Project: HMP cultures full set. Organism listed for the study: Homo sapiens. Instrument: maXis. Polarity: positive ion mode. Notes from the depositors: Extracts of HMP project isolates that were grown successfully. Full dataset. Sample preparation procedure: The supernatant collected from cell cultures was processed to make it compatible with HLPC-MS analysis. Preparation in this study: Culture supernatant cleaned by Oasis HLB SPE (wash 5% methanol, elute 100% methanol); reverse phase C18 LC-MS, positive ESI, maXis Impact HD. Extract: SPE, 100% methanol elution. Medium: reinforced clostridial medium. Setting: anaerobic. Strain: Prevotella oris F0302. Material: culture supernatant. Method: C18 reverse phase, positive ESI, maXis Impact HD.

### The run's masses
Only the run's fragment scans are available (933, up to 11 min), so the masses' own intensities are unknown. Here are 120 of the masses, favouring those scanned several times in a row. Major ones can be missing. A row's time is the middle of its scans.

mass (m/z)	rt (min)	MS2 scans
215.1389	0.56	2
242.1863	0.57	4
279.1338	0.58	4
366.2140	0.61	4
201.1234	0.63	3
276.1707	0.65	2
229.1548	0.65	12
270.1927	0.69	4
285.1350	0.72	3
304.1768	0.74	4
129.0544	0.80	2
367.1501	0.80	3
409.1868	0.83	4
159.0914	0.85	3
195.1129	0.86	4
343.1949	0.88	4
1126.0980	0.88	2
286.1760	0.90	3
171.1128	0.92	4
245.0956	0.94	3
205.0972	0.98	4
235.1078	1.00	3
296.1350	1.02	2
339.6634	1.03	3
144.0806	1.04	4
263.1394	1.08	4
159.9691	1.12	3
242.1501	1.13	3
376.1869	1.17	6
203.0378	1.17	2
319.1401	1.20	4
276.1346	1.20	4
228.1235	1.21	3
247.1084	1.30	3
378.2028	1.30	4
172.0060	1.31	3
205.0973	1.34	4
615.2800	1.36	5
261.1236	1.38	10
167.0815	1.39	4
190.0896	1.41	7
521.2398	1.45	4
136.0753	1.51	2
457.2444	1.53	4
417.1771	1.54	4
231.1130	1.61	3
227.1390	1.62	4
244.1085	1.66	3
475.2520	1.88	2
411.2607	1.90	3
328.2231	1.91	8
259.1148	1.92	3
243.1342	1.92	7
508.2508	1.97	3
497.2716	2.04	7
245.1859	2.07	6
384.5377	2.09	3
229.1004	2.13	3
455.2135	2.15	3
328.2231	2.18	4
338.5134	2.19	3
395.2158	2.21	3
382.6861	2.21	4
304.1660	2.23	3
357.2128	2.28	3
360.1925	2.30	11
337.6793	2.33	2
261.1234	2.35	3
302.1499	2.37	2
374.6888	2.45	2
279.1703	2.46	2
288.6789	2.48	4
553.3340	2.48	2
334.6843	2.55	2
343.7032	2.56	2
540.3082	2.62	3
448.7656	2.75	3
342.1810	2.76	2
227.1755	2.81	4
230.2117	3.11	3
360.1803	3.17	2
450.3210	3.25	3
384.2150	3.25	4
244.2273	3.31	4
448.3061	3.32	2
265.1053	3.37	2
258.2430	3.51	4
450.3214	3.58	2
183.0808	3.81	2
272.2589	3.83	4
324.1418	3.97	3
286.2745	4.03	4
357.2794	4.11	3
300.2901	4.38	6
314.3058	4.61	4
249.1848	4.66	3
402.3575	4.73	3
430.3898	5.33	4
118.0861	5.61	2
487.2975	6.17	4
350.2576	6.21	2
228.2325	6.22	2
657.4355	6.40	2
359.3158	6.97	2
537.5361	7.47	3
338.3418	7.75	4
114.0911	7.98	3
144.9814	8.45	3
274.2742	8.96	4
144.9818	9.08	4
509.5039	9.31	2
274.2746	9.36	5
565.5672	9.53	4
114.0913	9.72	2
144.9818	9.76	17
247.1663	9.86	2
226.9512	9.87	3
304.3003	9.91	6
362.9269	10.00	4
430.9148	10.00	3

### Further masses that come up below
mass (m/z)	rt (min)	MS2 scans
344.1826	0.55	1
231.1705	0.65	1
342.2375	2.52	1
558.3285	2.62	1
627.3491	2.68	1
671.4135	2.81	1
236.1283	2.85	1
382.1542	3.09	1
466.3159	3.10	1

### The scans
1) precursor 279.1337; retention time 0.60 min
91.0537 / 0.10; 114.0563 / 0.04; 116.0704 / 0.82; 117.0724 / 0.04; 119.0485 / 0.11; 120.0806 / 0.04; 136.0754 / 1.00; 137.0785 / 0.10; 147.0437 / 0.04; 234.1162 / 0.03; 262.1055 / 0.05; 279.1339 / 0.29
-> [M+H]+, C14H18N2O4, NC(Cc1ccc(O)cc1)C(=O)N1CCCC1C(=O)O, tyrosyl-proline [level 2].
Peak assignments: 279.1339 = C14H19N2O4+ precursor | 262.1055 = C14H16NO4+ loss of NH3 | 147.0437 = C9H7O2+ | 136.0754 = C8H10NO+ tyrosine immonium | 120.0806 = C8H10N+ phenylalanine immonium | 119.0485 = C8H7O+ | 116.0704 = C5H10NO2+ | 91.0537 = C7H7+ benzyl/tropylium

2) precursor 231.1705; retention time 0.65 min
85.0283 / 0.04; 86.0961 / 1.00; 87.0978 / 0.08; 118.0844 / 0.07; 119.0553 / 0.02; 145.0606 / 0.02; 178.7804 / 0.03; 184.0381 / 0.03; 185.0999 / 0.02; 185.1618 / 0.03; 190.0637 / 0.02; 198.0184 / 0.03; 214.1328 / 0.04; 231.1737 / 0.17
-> [M+H]+ of C11H22N2O3; probably ValylIsoleucine, CCC(C)C(NC(=O)C(N)C(C)C)C(=O)O or a near isomer. A better scan would help confirm this.
Peak assignments: 86.0961 = C5H12N+ | 85.0283 = C4H5O2+

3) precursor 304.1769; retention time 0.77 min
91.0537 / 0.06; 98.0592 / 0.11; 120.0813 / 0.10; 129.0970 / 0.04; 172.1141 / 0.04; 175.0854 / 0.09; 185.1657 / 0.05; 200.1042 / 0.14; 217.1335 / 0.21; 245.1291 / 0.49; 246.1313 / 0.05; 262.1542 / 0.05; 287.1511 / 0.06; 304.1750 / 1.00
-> [M+H]+ of C15H21N5O2; probably N=C(N)NCCCC1NC(=O)C(Cc2ccccc2)NC1=O or a near isomer. Class: Carboxylic acids and derivatives.
Peak assignments: 304.1750 = C15H22N5O2+ precursor | 287.1511 = C15H19N4O2+ loss of NH3 | 262.1542 = C14H20N3O2+ loss of CH2N2 | 245.1291 = C14H17N2O2+ loss of CH5N3 | 217.1335 = C13H17N2O+ loss of C2H5N3O | 200.1042 = C11H12N4+• | 175.0854 = C10H11N2O+ | 120.0813 = C8H10N+ | 98.0592 = C5H8NO+ | 91.0537 = C7H7+

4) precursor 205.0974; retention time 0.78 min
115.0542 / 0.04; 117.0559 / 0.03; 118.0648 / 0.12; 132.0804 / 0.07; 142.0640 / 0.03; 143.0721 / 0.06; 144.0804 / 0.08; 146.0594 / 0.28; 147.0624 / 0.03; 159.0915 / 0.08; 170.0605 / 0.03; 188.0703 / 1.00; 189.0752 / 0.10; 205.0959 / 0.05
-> Level 2: Tryptophan | C11H12N2O2 | [M+H]+ | NC(Cc1c[nH]c2ccccc12)C(=O)O Alternative with the same formula: O=C(O)CNCc1c[nH]c2ccccc12. Belongs to Indoles and derivatives.
Peak assignments: 205.0959 = C11H13N2O2+ precursor | 188.0703 = C11H10NO2+ loss of NH3 | 170.0605 = C11H8NO+ loss of H2O + NH3 | 159.0915 = C10H11N2+ loss of CH2O2 | 146.0594 = C9H8NO+ loss of C2H5NO | 144.0804 = C10H10N+ loss of CH3NO2 | 142.0640 = C10H8N+ loss of CH5NO2 | 132.0804 = C9H10N+ loss of C2H3NO2 | 118.0648 = C8H8N+ loss of C3H5NO2 | 115.0542 = C9H7+ loss of C2H6N2O2

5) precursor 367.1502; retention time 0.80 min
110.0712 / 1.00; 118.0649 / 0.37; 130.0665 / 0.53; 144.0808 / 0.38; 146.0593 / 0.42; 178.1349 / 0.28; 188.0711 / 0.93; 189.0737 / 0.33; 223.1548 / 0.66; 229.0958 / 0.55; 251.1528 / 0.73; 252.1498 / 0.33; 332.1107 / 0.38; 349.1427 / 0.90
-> [M+H]+ of C17H22N2O7; a weak lead is 1-beta-D-Glucopyranosyl-L-tryptophan, NC(Cc1cn(C2OC(CO)C(O)C(O)C2O)c2ccccc12)C(=O)O or something close to it.
Peak assignments: 332.1107 = C17H18NO6+ loss of H2O + NH3 | 251.1528 = C14H21NO3+• | 229.0958 = C13H13N2O2+ | 223.1548 = C13H21NO2+• | 188.0711 = C11H10NO2+ | 178.1349 = C12H18O+• | 146.0593 = C9H8NO+ | 144.0808 = C10H10N+ | 118.0649 = C8H8N+
Possible structures for C17H22N2O7 [M+H]+ (probability): 1-beta-D-Glucopyranosyl-L-tryptophan, NC(Cc1cn(C2OC(CO)C(O)C(O)C2O)c2ccccc12)C(=O)O, p=0.16 | Tryptophan 2-C-mannoside, NC(Cc1c(C2OC(CO)C(O)C(O)C2O)[nH]c2ccccc12)C(=O)O, p=0.04 | none of these, p=0.80

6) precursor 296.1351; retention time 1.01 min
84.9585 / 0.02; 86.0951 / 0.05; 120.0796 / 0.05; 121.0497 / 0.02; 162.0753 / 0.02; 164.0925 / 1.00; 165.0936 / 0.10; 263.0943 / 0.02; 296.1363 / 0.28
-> [M+H]+ of C12H17N5O4; a weak lead is N6,N6-Dimethyladenosine, CN(C)c1ncnc2c1ncn2C1OC(CO)C(O)C1O or something close to it. Class: Purine nucleosides.
Peak assignments: 296.1363 = C12H18N5O4+ precursor | 164.0925 = C7H10N5+ | 120.0796 = C8H10N+ | 86.0951 = C5H12N+

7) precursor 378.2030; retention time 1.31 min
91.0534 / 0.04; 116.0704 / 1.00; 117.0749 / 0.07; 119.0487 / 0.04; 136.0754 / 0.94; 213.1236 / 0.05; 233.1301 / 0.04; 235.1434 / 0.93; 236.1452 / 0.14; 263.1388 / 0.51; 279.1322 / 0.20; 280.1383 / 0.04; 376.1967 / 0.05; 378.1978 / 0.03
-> [M+H]+ of C19H27N3O5; a weak lead is Tyr-Val-Pro, CC(C)C(NC(=O)C(N)Cc1ccc(O)cc1)C(=O)N1CCCC1C(=O)O or something close to it. Class: Carboxylic acids and derivatives.
Peak assignments: 378.1978 = C19H28N3O5+ precursor | 279.1322 = C14H19N2O4+ loss of C5H9NO | 263.1388 = C14H19N2O3+ | 235.1434 = C13H19N2O2+ | 213.1236 = C10H17N2O3+ | 136.0754 = C8H10NO+ | 119.0487 = C8H7O+ | 116.0704 = C5H10NO2+ | 91.0534 = C7H7+

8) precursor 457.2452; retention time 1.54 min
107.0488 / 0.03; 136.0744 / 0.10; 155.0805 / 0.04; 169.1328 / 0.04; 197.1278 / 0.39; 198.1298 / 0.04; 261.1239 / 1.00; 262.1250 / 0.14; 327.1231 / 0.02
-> [M+H]+ of C24H32N4O5; a weak lead is Mabetailiamide, CC(C)C1NC(=O)C2CCCN2C(=O)C(Cc2ccc(O)cc2)NC(=O)C2CCCN2C1=O or something close to it. Class: Carboxylic acids and derivatives.
Peak assignments: 261.1239 = C14H17N2O3+ | 197.1278 = C10H17N2O2+ | 169.1328 = C9H17N2O+ | 155.0805 = C7H11N2O2+

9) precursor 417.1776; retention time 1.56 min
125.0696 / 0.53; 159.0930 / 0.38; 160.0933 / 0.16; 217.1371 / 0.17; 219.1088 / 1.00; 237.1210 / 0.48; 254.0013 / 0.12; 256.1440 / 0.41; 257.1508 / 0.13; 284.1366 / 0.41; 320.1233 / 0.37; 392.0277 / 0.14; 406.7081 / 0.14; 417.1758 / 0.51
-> [M+H]+ of C20H24N4O6; probably O=C(O)CC(NC(=O)C(Cc1c[nH]c2ccccc12)NC(=O)C1CCCN1)C(=O)O or a near isomer. A better scan would help confirm this.
Peak assignments: 417.1758 = C20H25N4O6+ precursor | 320.1233 = C15H18N3O5+ loss of C5H7NO | 257.1508 = C12H21N2O4+ | 256.1440 = C15H18N3O+ | 219.1088 = C7H15N4O4+ | 125.0696 = C6H9N2O+

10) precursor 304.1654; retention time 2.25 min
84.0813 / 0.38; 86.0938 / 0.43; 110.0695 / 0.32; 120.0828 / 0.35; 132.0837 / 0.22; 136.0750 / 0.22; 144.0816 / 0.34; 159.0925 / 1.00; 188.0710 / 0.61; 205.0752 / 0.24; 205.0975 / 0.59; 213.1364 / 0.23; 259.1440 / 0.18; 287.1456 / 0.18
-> [M+H]+ of C16H21N3O3; probably Val-trp, CC(C)C(N)C(=O)NC(Cc1c[nH]c2ccccc12)C(=O)O or a near isomer. Class: Carboxylic acids and derivatives.
Peak assignments: 259.1440 = C15H19N2O2+ loss of CH3NO | 205.0975 = C11H13N2O2+ loss of C5H9NO | 205.0752 = C14H9N2+ | 188.0710 = C11H10NO2+ | 159.0925 = C10H11N2+ | 144.0816 = C10H10N+ | 136.0750 = C8H10NO+ | 84.0813 = C5H10N+
Possible structures for C16H21N3O3 [M+H]+ (probability): Val-trp, CC(C)C(N)C(=O)NC(Cc1c[nH]c2ccccc12)C(=O)O, p=0.20 | 2-(2-aminopentanoylamino)-3-(1H-indol-3-yl)propanoic acid, CCCC(N)C(=O)NC(Cc1c[nH]c2ccccc12)C(=O)O, p=0.18 | tryptophylvaline, CC(C)C(NC(=O)C(N)Cc1c[nH]c2ccccc12)C(=O)O, p=0.08 | none of these, p=0.54

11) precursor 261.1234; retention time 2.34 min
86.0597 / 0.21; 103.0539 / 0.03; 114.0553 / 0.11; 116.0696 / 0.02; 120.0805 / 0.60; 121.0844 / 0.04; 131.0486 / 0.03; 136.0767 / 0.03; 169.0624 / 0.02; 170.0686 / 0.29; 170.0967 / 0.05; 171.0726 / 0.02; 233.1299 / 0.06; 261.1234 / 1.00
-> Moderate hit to cyclo(Phe-4-Hyp), O=C1NC(Cc2ccccc2)C(=O)N2CC(O)CC12; C14H16N2O3 as [M+H]+. The formula is firmer than the structure.
Peak assignments: 261.1234 = C14H17N2O3+ precursor | 170.0686 = C7H10N2O3+• | 131.0486 = C9H7O+ | 120.0805 = C8H10N+ | 114.0553 = C5H8NO2+ | 103.0539 = C8H7+

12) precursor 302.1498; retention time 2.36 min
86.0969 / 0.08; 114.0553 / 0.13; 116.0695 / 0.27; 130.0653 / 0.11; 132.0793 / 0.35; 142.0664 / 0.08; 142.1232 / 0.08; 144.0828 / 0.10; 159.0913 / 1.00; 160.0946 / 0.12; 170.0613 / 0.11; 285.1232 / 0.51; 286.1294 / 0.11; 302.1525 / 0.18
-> [M+H]+ of C16H19N3O3. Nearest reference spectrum trp-pro, NC(Cc1c[nH]c2ccccc12)C(=O)N1CCCC1C(=O)O; the fit is partial, so an isomer is as likely.
Peak assignments: 302.1525 = C16H20N3O3+ precursor | 285.1232 = C16H17N2O3+ loss of NH3 | 159.0913 = C10H11N2+ | 132.0793 = C9H10N+

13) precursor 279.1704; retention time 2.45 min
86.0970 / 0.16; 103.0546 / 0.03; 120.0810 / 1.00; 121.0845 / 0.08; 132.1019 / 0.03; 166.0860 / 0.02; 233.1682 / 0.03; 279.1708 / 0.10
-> [M+H]+, C15H22N2O3, CC(C)CC(NC(=O)C(N)Cc1ccccc1)C(=O)O, H-Phe-Leu-OH [level 2] The spectrum does not separate it from Phenylalanylisoleucine (CCC(C)C(NC(=O)C(N)Cc1ccccc1)C(=O)O). (Organic acids and derivatives / Carboxylic acids and derivatives).
Peak assignments: 279.1708 = C15H23N2O3+ precursor | 132.1019 = C6H14NO2+ | 120.0810 = C8H10N+ | 103.0546 = C8H7+ | 86.0970 = C5H12N+

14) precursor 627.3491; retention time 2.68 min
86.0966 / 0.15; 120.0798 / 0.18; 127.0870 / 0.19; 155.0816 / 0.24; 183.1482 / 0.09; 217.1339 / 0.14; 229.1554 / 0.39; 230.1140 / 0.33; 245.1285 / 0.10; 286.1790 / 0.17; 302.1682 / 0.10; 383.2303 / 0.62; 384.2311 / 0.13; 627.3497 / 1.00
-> [M+H]+ of C32H46N6O7; a weak lead is Isoleucine, L-prolyl-phenylalanyl-prolylglycyl-prolyl-, CCC(C)C(NC(=O)C1CCCN1C(=O)CNC(=O)C1CCCN1C(=O)C(Cc1ccccc1)NC(=O)C1CCCN1)C(=O)O or something close to it.
Peak assignments: 627.3497 = C32H47N6O7+ precursor | 286.1790 = C18H24NO2+ | 245.1285 = C14H17N2O2+ | 230.1140 = C9H16N3O4+ | 229.1554 = C11H21N2O3+ | 217.1339 = C13H17N2O+ | 183.1482 = C10H19N2O+ | 155.0816 = C7H11N2O2+ | 127.0870 = C6H11N2O+ | 120.0798 = C8H10N+ | 86.0966 = C5H12N+

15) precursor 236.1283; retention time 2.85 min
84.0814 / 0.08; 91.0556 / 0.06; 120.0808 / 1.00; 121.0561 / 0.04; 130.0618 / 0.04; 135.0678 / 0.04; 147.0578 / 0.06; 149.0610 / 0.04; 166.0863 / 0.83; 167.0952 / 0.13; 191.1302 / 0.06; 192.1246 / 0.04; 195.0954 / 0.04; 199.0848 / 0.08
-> [M+H]+ of C13H17NO3. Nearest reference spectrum Phe-C4:0, CCCC(=O)NC(Cc1ccccc1)C(=O)O; the fit is partial, so an isomer is as likely.
Peak assignments: 166.0863 = C9H12NO2+ loss of C4H6O | 120.0808 = C8H10N+

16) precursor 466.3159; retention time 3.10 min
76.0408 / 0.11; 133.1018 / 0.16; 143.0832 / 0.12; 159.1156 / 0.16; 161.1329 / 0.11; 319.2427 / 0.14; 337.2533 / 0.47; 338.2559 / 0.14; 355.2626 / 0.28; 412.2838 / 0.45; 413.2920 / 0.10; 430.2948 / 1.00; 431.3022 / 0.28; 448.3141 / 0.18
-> [M+H]+ of C26H43NO6. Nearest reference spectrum glycohyocholic acid, CC(CCC(=O)NCC(=O)O)C1CCC2C3C(O)C(O)C4CC(O)CCC4(C)C3CCC12C; the fit is partial, so an isomer is as likely. Ambiguous: glycocholic acid (CC(CCC(=O)NCC(=O)O)C1CCC2C3C(O)CC4CC(O)CCC4(C)C3CC(O)C12C) fits too. Belongs to Lipids and lipid-like molecules > Steroids and steroid derivatives.
Peak assignments: 431.3022 = C26H41NO4+• | 430.2948 = C26H40NO4+ loss of 2 H2O | 412.2838 = C26H38NO3+ loss of 3 H2O | 355.2626 = C24H35O2+ | 337.2533 = C24H33O+ | 319.2427 = C24H31+ | 161.1329 = C12H17+ | 159.1156 = C12H15+ | 133.1018 = C10H13+

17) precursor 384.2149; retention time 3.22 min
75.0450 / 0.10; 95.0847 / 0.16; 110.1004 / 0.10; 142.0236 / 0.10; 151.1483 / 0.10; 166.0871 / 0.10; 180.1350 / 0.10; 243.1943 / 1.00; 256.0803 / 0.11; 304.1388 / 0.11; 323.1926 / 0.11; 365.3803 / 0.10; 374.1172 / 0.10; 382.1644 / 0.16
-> Level 3: LPE 11:0 | C16H34NO7P | [M+H]+.
Peak assignments: 243.1943 = C14H27O3+ | 166.0871 = C9H12NO2+ | 151.1483 = C11H19+ | 95.0847 = C7H11+ | 75.0450 = C3H7O2+

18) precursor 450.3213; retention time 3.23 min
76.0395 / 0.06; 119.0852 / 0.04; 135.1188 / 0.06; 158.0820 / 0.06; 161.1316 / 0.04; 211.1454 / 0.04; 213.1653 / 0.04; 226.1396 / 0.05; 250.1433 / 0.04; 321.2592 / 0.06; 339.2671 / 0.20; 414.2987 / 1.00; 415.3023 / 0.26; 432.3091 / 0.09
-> Level 3: C26H43NO5 | [M+H]+ | Glycoursodeoxycholic acid or isomer | CC(CCC(=O)NCC(=O)O)C1CCC2C3C(O)CC4CC(O)CCC4(C)C3CCC12C Could also be glycodeoxycholic acid (CC(CCC(=O)NCC(=O)O)C1CCC2C3CCC4CC(O)CCC4(C)C3CC(O)C12C).
Peak assignments: 432.3091 = C26H42NO4+ loss of H2O | 414.2987 = C26H40NO3+ loss of 2 H2O | 339.2671 = C24H35O+ | 321.2592 = C24H33+ | 161.1316 = C12H17+ | 158.0820 = C7H12NO3+

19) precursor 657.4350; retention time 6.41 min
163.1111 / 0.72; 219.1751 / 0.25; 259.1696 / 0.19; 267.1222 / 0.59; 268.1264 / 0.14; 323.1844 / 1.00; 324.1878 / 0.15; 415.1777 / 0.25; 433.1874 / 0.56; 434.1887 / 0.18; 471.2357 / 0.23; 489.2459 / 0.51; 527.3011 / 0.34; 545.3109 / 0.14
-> Tentatively CC(C)(C)c1cc(CCC(=O)OCC(CO)(CO)COC(=O)CCc2cc(C(C)(C)C)c(O)c(C(C)(C)C)c2)cc(C(C)(C)C)c1O (C39H60O8, [M+H]+). Class: Benzene and substituted derivatives.
Peak assignments: 545.3109 = C31H45O8+ | 527.3011 = C31H43O7+ | 489.2459 = C27H37O8+ | 471.2357 = C27H35O7+ | 433.1874 = C23H29O8+ | 323.1844 = C18H27O5+ | 267.1222 = C14H19O5+ | 259.1696 = C17H23O2+ | 219.1751 = C15H23O+ | 163.1111 = C11H15O+
Possible structures for C39H60O8 [M+H]+ (probability): CC(C)(C)c1cc(CCC(=O)OCC(CO)(CO)COC(=O)CCc2cc(C(C)(C)C)c(O)c(C(C)(C)C)c2)cc(C(C)(C)C)c1O, p=0.62 | CC(C)(C)c1cc(CCC(=O)OCC(C)(COC(=O)CCc2cc(C(C)(C)C)c(O)c(C(C)(C)C)c2)C(O)O)cc(C(C)(C)C)c1O, p=0.07 | none of these, p=0.31

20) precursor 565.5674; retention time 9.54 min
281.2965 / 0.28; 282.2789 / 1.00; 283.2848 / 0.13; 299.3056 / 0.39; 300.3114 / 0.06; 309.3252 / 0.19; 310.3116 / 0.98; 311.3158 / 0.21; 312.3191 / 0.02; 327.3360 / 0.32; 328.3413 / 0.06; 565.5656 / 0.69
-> [M+H]+ of C36H72N2O2; probably N-[2-(hexadecanoylamino)ethyl]octadecanamide, CCCCCCCCCCCCCCCCCC(=O)NCCNC(=O)CCCCCCCCCCCCCCC or a near isomer.
Peak assignments: 565.5656 = C36H73N2O2+ precursor | 327.3360 = C20H43N2O+ | 310.3116 = C20H40NO+ | 309.3252 = C20H41N2+ | 299.3056 = C18H39N2O+ | 282.2789 = C18H36NO+ | 281.2965 = C18H37N2+

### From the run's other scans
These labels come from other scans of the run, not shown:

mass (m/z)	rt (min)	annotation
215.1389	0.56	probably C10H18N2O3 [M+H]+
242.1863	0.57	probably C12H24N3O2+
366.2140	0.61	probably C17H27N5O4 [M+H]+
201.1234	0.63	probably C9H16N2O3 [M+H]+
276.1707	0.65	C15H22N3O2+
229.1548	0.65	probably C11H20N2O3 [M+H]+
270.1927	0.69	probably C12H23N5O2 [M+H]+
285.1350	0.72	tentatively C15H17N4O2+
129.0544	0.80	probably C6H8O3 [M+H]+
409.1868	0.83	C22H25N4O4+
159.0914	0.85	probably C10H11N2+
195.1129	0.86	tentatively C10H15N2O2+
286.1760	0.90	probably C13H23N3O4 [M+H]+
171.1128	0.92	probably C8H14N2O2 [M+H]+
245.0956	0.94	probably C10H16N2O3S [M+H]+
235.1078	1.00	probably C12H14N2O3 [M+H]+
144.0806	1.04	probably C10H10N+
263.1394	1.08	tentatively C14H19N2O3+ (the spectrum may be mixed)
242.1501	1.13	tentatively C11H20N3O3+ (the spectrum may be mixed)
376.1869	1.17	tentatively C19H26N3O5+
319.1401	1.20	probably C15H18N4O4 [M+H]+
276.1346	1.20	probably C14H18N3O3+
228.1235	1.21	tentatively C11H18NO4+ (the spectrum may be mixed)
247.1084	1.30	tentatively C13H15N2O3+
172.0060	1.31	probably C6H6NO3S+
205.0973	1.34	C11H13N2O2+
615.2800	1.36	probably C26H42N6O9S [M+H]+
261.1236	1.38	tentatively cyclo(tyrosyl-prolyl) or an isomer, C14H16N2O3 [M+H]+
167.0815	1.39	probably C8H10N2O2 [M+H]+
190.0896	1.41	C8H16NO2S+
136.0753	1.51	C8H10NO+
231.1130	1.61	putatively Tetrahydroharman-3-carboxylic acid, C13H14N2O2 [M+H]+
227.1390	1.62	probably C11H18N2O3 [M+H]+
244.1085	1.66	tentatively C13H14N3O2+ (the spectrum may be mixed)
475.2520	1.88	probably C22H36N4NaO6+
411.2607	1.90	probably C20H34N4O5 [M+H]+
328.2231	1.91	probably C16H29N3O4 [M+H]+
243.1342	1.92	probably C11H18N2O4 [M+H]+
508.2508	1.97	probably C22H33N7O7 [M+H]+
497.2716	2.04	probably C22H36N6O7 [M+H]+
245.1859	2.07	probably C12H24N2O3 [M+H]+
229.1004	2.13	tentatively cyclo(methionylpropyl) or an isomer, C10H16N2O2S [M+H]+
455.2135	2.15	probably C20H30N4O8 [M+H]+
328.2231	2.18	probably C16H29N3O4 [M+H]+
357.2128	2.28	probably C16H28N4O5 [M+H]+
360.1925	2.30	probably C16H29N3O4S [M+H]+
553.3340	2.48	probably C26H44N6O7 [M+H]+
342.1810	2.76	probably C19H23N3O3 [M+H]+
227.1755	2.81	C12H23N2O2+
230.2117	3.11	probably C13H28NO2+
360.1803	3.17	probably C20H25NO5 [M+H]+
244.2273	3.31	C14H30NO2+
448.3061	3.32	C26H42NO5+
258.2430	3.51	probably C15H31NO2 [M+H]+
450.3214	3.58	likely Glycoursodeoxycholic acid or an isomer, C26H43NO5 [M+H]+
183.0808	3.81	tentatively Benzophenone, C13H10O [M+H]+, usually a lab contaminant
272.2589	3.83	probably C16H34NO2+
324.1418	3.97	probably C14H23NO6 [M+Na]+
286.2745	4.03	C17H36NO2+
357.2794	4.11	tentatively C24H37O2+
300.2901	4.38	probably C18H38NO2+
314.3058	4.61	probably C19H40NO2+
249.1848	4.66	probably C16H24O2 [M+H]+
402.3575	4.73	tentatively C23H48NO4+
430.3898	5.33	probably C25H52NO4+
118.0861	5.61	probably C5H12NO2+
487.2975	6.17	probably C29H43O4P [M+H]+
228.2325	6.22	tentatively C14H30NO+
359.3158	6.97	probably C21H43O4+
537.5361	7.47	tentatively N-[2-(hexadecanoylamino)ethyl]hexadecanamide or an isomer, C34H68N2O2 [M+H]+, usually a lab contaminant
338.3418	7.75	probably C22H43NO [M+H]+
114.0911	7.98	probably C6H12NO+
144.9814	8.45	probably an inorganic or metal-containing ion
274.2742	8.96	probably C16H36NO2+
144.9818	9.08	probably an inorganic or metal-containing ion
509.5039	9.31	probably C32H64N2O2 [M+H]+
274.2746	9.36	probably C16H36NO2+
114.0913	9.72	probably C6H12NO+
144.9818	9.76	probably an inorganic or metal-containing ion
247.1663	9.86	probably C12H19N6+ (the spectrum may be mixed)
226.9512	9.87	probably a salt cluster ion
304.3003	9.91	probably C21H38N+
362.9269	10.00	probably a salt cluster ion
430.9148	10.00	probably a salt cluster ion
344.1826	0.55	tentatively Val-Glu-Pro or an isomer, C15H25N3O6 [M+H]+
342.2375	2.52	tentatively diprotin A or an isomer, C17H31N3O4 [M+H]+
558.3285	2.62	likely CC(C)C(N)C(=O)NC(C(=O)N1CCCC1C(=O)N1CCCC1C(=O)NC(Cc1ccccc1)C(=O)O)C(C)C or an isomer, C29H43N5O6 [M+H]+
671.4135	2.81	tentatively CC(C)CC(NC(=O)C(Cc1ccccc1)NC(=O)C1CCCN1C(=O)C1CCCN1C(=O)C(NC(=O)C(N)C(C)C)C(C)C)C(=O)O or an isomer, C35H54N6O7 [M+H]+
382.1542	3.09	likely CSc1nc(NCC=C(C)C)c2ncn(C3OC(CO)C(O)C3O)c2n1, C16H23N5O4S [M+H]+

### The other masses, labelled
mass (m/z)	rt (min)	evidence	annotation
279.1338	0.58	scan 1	putatively tyrosyl-proline, C14H18N2O4 [M+H]+
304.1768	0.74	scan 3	likely N=C(N)NCCCC1NC(=O)C(Cc2ccccc2)NC1=O or an isomer, C15H21N5O2 [M+H]+
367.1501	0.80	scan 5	tentatively 1-beta-D-Glucopyranosyl-L-tryptophan or an isomer, C17H22N2O7 [M+H]+
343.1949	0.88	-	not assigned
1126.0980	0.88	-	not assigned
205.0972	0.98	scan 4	putatively Tryptophan or an isomer, C11H12N2O2 [M+H]+
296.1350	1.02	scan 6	tentatively N6,N6-Dimethyladenosine or an isomer, C12H17N5O4 [M+H]+
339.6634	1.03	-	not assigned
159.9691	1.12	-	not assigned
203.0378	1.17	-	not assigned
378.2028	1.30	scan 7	tentatively Tyr-Val-Pro or an isomer, C19H27N3O5 [M+H]+
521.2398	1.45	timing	probably [2M+H]+ of the molecule that gives 261.1236 (tentatively cyclo(tyrosyl-prolyl) or an isomer)
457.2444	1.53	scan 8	tentatively Mabetailiamide or an isomer, C24H32N4O5 [M+H]+
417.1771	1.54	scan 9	likely O=C(O)CC(NC(=O)C(Cc1c[nH]c2ccccc12)NC(=O)C1CCCN1)C(=O)O or an isomer, C20H24N4O6 [M+H]+
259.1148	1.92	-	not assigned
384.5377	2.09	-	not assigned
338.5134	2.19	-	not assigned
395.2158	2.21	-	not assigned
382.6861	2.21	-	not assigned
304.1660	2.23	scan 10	likely Val-trp or an isomer, C16H21N3O3 [M+H]+
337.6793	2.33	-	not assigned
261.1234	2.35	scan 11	tentatively cyclo(Phe-4-Hyp) or an isomer, C14H16N2O3 [M+H]+
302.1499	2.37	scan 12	tentatively trp-pro or an isomer, C16H19N3O3 [M+H]+
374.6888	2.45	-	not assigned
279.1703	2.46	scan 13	putatively H-Phe-Leu-OH or an isomer, C15H22N2O3 [M+H]+
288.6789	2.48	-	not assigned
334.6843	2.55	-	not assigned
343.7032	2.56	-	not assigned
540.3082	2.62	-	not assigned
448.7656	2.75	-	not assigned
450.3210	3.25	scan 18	tentatively Glycoursodeoxycholic acid or an isomer, C26H43NO5 [M+H]+
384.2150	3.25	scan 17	LPE 11:0, C16H34NO7P [M+H]+
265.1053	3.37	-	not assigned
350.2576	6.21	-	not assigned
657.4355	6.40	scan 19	tentatively CC(C)(C)c1cc(CCC(=O)OCC(CO)(CO)COC(=O)CCc2cc(C(C)(C)C)c(O)c(C(C)(C)C)c2)cc(C(C)(C)C)c1O, C39H60O8 [M+H]+, usually a lab contaminant
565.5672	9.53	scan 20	likely N-[2-(hexadecanoylamino)ethyl]octadecanamide or an isomer, C36H72N2O2 [M+H]+, usually a lab contaminant
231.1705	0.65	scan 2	likely ValylIsoleucine or an isomer, C11H22N2O3 [M+H]+
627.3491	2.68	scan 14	tentatively Isoleucine, L-prolyl-phenylalanyl-prolylglycyl-prolyl- or an isomer, C32H46N6O7 [M+H]+
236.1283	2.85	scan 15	tentatively Phe-C4:0 or an isomer, C13H17NO3 [M+H]+
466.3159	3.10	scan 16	tentatively glycohyocholic acid or an isomer, C26H43NO6 [M+H]+

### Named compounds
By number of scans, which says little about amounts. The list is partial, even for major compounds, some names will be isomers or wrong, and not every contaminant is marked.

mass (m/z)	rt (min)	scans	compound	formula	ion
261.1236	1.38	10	tentatively cyclo(tyrosyl-prolyl) or an isomer	C14H16N2O3	[M+H]+
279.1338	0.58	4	putatively tyrosyl-proline	C14H18N2O4	[M+H]+
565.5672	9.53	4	likely N-[2-(hexadecanoylamino)ethyl]octadecanamide or an isomer, usually a lab contaminant	C36H72N2O2	[M+H]+
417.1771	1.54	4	likely O=C(O)CC(NC(=O)C(Cc1c[nH]c2ccccc12)NC(=O)C1CCCN1)C(=O)O or an isomer	C20H24N4O6	[M+H]+
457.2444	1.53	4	tentatively Mabetailiamide or an isomer	C24H32N4O5	[M+H]+
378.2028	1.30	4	tentatively Tyr-Val-Pro or an isomer	C19H27N3O5	[M+H]+
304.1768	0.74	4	likely N=C(N)NCCCC1NC(=O)C(Cc2ccccc2)NC1=O or an isomer	C15H21N5O2	[M+H]+
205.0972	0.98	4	putatively Tryptophan or an isomer	C11H12N2O2	[M+H]+
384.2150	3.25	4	LPE 11:0	C16H34NO7P	[M+H]+
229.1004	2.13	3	tentatively cyclo(methionylpropyl) or an isomer	C10H16N2O2S	[M+H]+
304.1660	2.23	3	likely Val-trp or an isomer	C16H21N3O3	[M+H]+
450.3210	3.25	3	tentatively Glycoursodeoxycholic acid or an isomer	C26H43NO5	[M+H]+
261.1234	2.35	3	tentatively cyclo(Phe-4-Hyp) or an isomer	C14H16N2O3	[M+H]+
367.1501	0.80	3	tentatively 1-beta-D-Glucopyranosyl-L-tryptophan or an isomer	C17H22N2O7	[M+H]+
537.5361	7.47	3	tentatively N-[2-(hexadecanoylamino)ethyl]hexadecanamide or an isomer, usually a lab contaminant	C34H68N2O2	[M+H]+
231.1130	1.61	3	putatively Tetrahydroharman-3-carboxylic acid	C13H14N2O2	[M+H]+
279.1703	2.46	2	putatively H-Phe-Leu-OH or an isomer	C15H22N2O3	[M+H]+
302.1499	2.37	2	tentatively trp-pro or an isomer	C16H19N3O3	[M+H]+
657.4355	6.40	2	tentatively CC(C)(C)c1cc(CCC(=O)OCC(CO)(CO)COC(=O)CCc2cc(C(C)(C)C)c(O)c(C(C)(C)C)c2)cc(C(C)(C)C)c1O, usually a lab contaminant	C39H60O8	[M+H]+
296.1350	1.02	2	tentatively N6,N6-Dimethyladenosine or an isomer	C12H17N5O4	[M+H]+
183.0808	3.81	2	tentatively Benzophenone, usually a lab contaminant	C13H10O	[M+H]+
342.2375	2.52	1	tentatively diprotin A or an isomer	C17H31N3O4	[M+H]+
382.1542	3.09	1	likely CSc1nc(NCC=C(C)C)c2ncn(C3OC(CO)C(O)C3O)c2n1	C16H23N5O4S	[M+H]+
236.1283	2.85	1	tentatively Phe-C4:0 or an isomer	C13H17NO3	[M+H]+
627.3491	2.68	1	tentatively Isoleucine, L-prolyl-phenylalanyl-prolylglycyl-prolyl- or an isomer	C32H46N6O7	[M+H]+
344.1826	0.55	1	tentatively Val-Glu-Pro or an isomer	C15H25N3O6	[M+H]+
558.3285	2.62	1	likely CC(C)C(N)C(=O)NC(C(=O)N1CCCC1C(=O)N1CCCC1C(=O)NC(Cc1ccccc1)C(=O)O)C(C)C or an isomer	C29H43N5O6	[M+H]+
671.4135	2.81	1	tentatively CC(C)CC(NC(=O)C(Cc1ccccc1)NC(=O)C1CCCN1C(=O)C1CCCN1C(=O)C(NC(=O)C(N)C(C)C)C(C)C)C(=O)O or an isomer	C35H54N6O7	[M+H]+
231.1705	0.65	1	likely ValylIsoleucine or an isomer	C11H22N2O3	[M+H]+
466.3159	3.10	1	tentatively glycohyocholic acid or an isomer	C26H43NO6	[M+H]+